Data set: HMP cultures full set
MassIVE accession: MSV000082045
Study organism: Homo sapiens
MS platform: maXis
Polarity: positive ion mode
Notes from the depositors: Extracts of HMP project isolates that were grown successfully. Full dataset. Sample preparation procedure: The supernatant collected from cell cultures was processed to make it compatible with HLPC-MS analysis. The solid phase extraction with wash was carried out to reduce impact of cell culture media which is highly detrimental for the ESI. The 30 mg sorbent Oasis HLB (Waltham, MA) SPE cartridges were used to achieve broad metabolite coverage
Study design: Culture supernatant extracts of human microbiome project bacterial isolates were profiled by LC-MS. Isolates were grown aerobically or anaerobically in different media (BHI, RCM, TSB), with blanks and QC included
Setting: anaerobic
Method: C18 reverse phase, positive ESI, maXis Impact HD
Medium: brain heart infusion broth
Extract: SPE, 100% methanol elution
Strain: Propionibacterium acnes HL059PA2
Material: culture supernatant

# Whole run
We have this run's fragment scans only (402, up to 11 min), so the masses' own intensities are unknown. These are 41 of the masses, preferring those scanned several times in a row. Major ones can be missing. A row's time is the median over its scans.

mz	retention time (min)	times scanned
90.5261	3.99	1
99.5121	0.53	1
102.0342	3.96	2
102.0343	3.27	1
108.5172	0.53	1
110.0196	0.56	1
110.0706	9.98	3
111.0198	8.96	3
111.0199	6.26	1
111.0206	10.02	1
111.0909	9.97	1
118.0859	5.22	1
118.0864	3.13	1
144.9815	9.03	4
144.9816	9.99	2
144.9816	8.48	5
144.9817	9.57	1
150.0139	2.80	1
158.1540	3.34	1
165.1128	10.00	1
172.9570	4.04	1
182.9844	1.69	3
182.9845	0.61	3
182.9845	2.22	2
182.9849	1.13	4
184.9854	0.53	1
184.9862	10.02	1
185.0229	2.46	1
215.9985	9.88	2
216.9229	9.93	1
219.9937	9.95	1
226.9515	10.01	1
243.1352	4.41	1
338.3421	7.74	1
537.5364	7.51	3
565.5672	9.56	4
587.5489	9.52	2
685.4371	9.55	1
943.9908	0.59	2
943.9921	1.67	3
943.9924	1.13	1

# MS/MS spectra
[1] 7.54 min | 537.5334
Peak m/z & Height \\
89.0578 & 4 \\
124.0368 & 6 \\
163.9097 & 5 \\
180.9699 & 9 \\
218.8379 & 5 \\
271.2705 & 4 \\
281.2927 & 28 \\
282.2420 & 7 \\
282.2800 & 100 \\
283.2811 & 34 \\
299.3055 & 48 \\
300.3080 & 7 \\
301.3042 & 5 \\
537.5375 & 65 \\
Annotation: Tentatively N-[2-(hexadecanoylamino)ethyl]hexadecanamide, CCCCCCCCCCCCCCCC(=O)NCCNC(=O)CCCCCCCCCCCCCCC or a related isomer (C34H68N2O2, [M+H]+). A better scan would help confirm this.
Assigned peaks:
  m/z 537.5375 C34H69N2O2+ precursor
  m/z 299.3055 C18H39N2O+
  m/z 282.2800 C18H36NO+
  m/z 282.2420 C17H32NO2+
  m/z 281.2927 C18H37N2+

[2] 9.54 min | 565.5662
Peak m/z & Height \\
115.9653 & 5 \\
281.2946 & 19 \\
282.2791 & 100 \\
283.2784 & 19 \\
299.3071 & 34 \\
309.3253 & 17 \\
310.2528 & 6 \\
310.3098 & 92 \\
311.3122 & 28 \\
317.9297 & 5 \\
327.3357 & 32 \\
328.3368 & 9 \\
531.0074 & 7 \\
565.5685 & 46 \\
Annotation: Likely N-[2-(hexadecanoylamino)ethyl]octadecanamide, CCCCCCCCCCCCCCCCCC(=O)NCCNC(=O)CCCCCCCCCCCCCCC or a close isomer (C36H72N2O2, [M+H]+).
Assigned peaks:
  m/z 565.5685 C36H73N2O2+ precursor
  m/z 327.3357 C20H43N2O+
  m/z 310.3098 C20H40NO+
  m/z 309.3253 C20H41N2+
  m/z 299.3071 C18H39N2O+
  m/z 282.2791 C18H36NO+
  m/z 281.2946 C18H37N2+

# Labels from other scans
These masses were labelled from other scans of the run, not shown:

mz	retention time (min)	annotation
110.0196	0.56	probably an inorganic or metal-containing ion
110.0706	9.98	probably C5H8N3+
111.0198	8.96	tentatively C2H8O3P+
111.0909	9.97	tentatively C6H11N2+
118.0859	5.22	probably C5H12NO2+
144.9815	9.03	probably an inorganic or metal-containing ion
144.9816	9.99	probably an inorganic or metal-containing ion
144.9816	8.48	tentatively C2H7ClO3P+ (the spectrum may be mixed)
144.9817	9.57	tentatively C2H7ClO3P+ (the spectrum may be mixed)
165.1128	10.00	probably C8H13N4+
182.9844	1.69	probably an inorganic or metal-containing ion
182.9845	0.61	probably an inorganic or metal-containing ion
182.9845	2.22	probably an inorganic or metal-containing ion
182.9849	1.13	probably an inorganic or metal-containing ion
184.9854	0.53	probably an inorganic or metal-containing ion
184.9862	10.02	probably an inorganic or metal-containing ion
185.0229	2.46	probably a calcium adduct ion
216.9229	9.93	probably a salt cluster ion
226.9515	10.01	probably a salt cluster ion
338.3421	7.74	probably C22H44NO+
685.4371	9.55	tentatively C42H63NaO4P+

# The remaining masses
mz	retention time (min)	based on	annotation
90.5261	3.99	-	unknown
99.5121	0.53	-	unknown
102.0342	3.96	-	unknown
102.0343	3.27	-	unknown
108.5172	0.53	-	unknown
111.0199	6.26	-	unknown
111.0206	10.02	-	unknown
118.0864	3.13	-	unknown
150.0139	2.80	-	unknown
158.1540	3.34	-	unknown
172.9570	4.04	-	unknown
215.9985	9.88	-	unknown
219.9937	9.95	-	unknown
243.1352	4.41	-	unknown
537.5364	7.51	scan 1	tentatively N-[2-(hexadecanoylamino)ethyl]hexadecanamide or an isomer, C34H68N2O2 [M+H]+, usually a lab contaminant
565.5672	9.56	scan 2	likely N-[2-(hexadecanoylamino)ethyl]octadecanamide or an isomer, C36H72N2O2 [M+H]+, usually a lab contaminant
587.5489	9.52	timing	probably [M+Na]+ of the molecule that gives 565.5672 (likely N-[2-(hexadecanoylamino)ethyl]octadecanamide or an isomer), usually a lab contaminant
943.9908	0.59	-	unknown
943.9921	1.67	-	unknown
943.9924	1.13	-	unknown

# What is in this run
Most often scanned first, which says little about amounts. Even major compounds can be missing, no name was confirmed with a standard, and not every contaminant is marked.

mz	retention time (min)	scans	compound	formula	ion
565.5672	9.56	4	likely N-[2-(hexadecanoylamino)ethyl]octadecanamide or an isomer, usually a lab contaminant	C36H72N2O2	[M+H]+
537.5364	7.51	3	tentatively N-[2-(hexadecanoylamino)ethyl]hexadecanamide or an isomer, usually a lab contaminant	C34H68N2O2	[M+H]+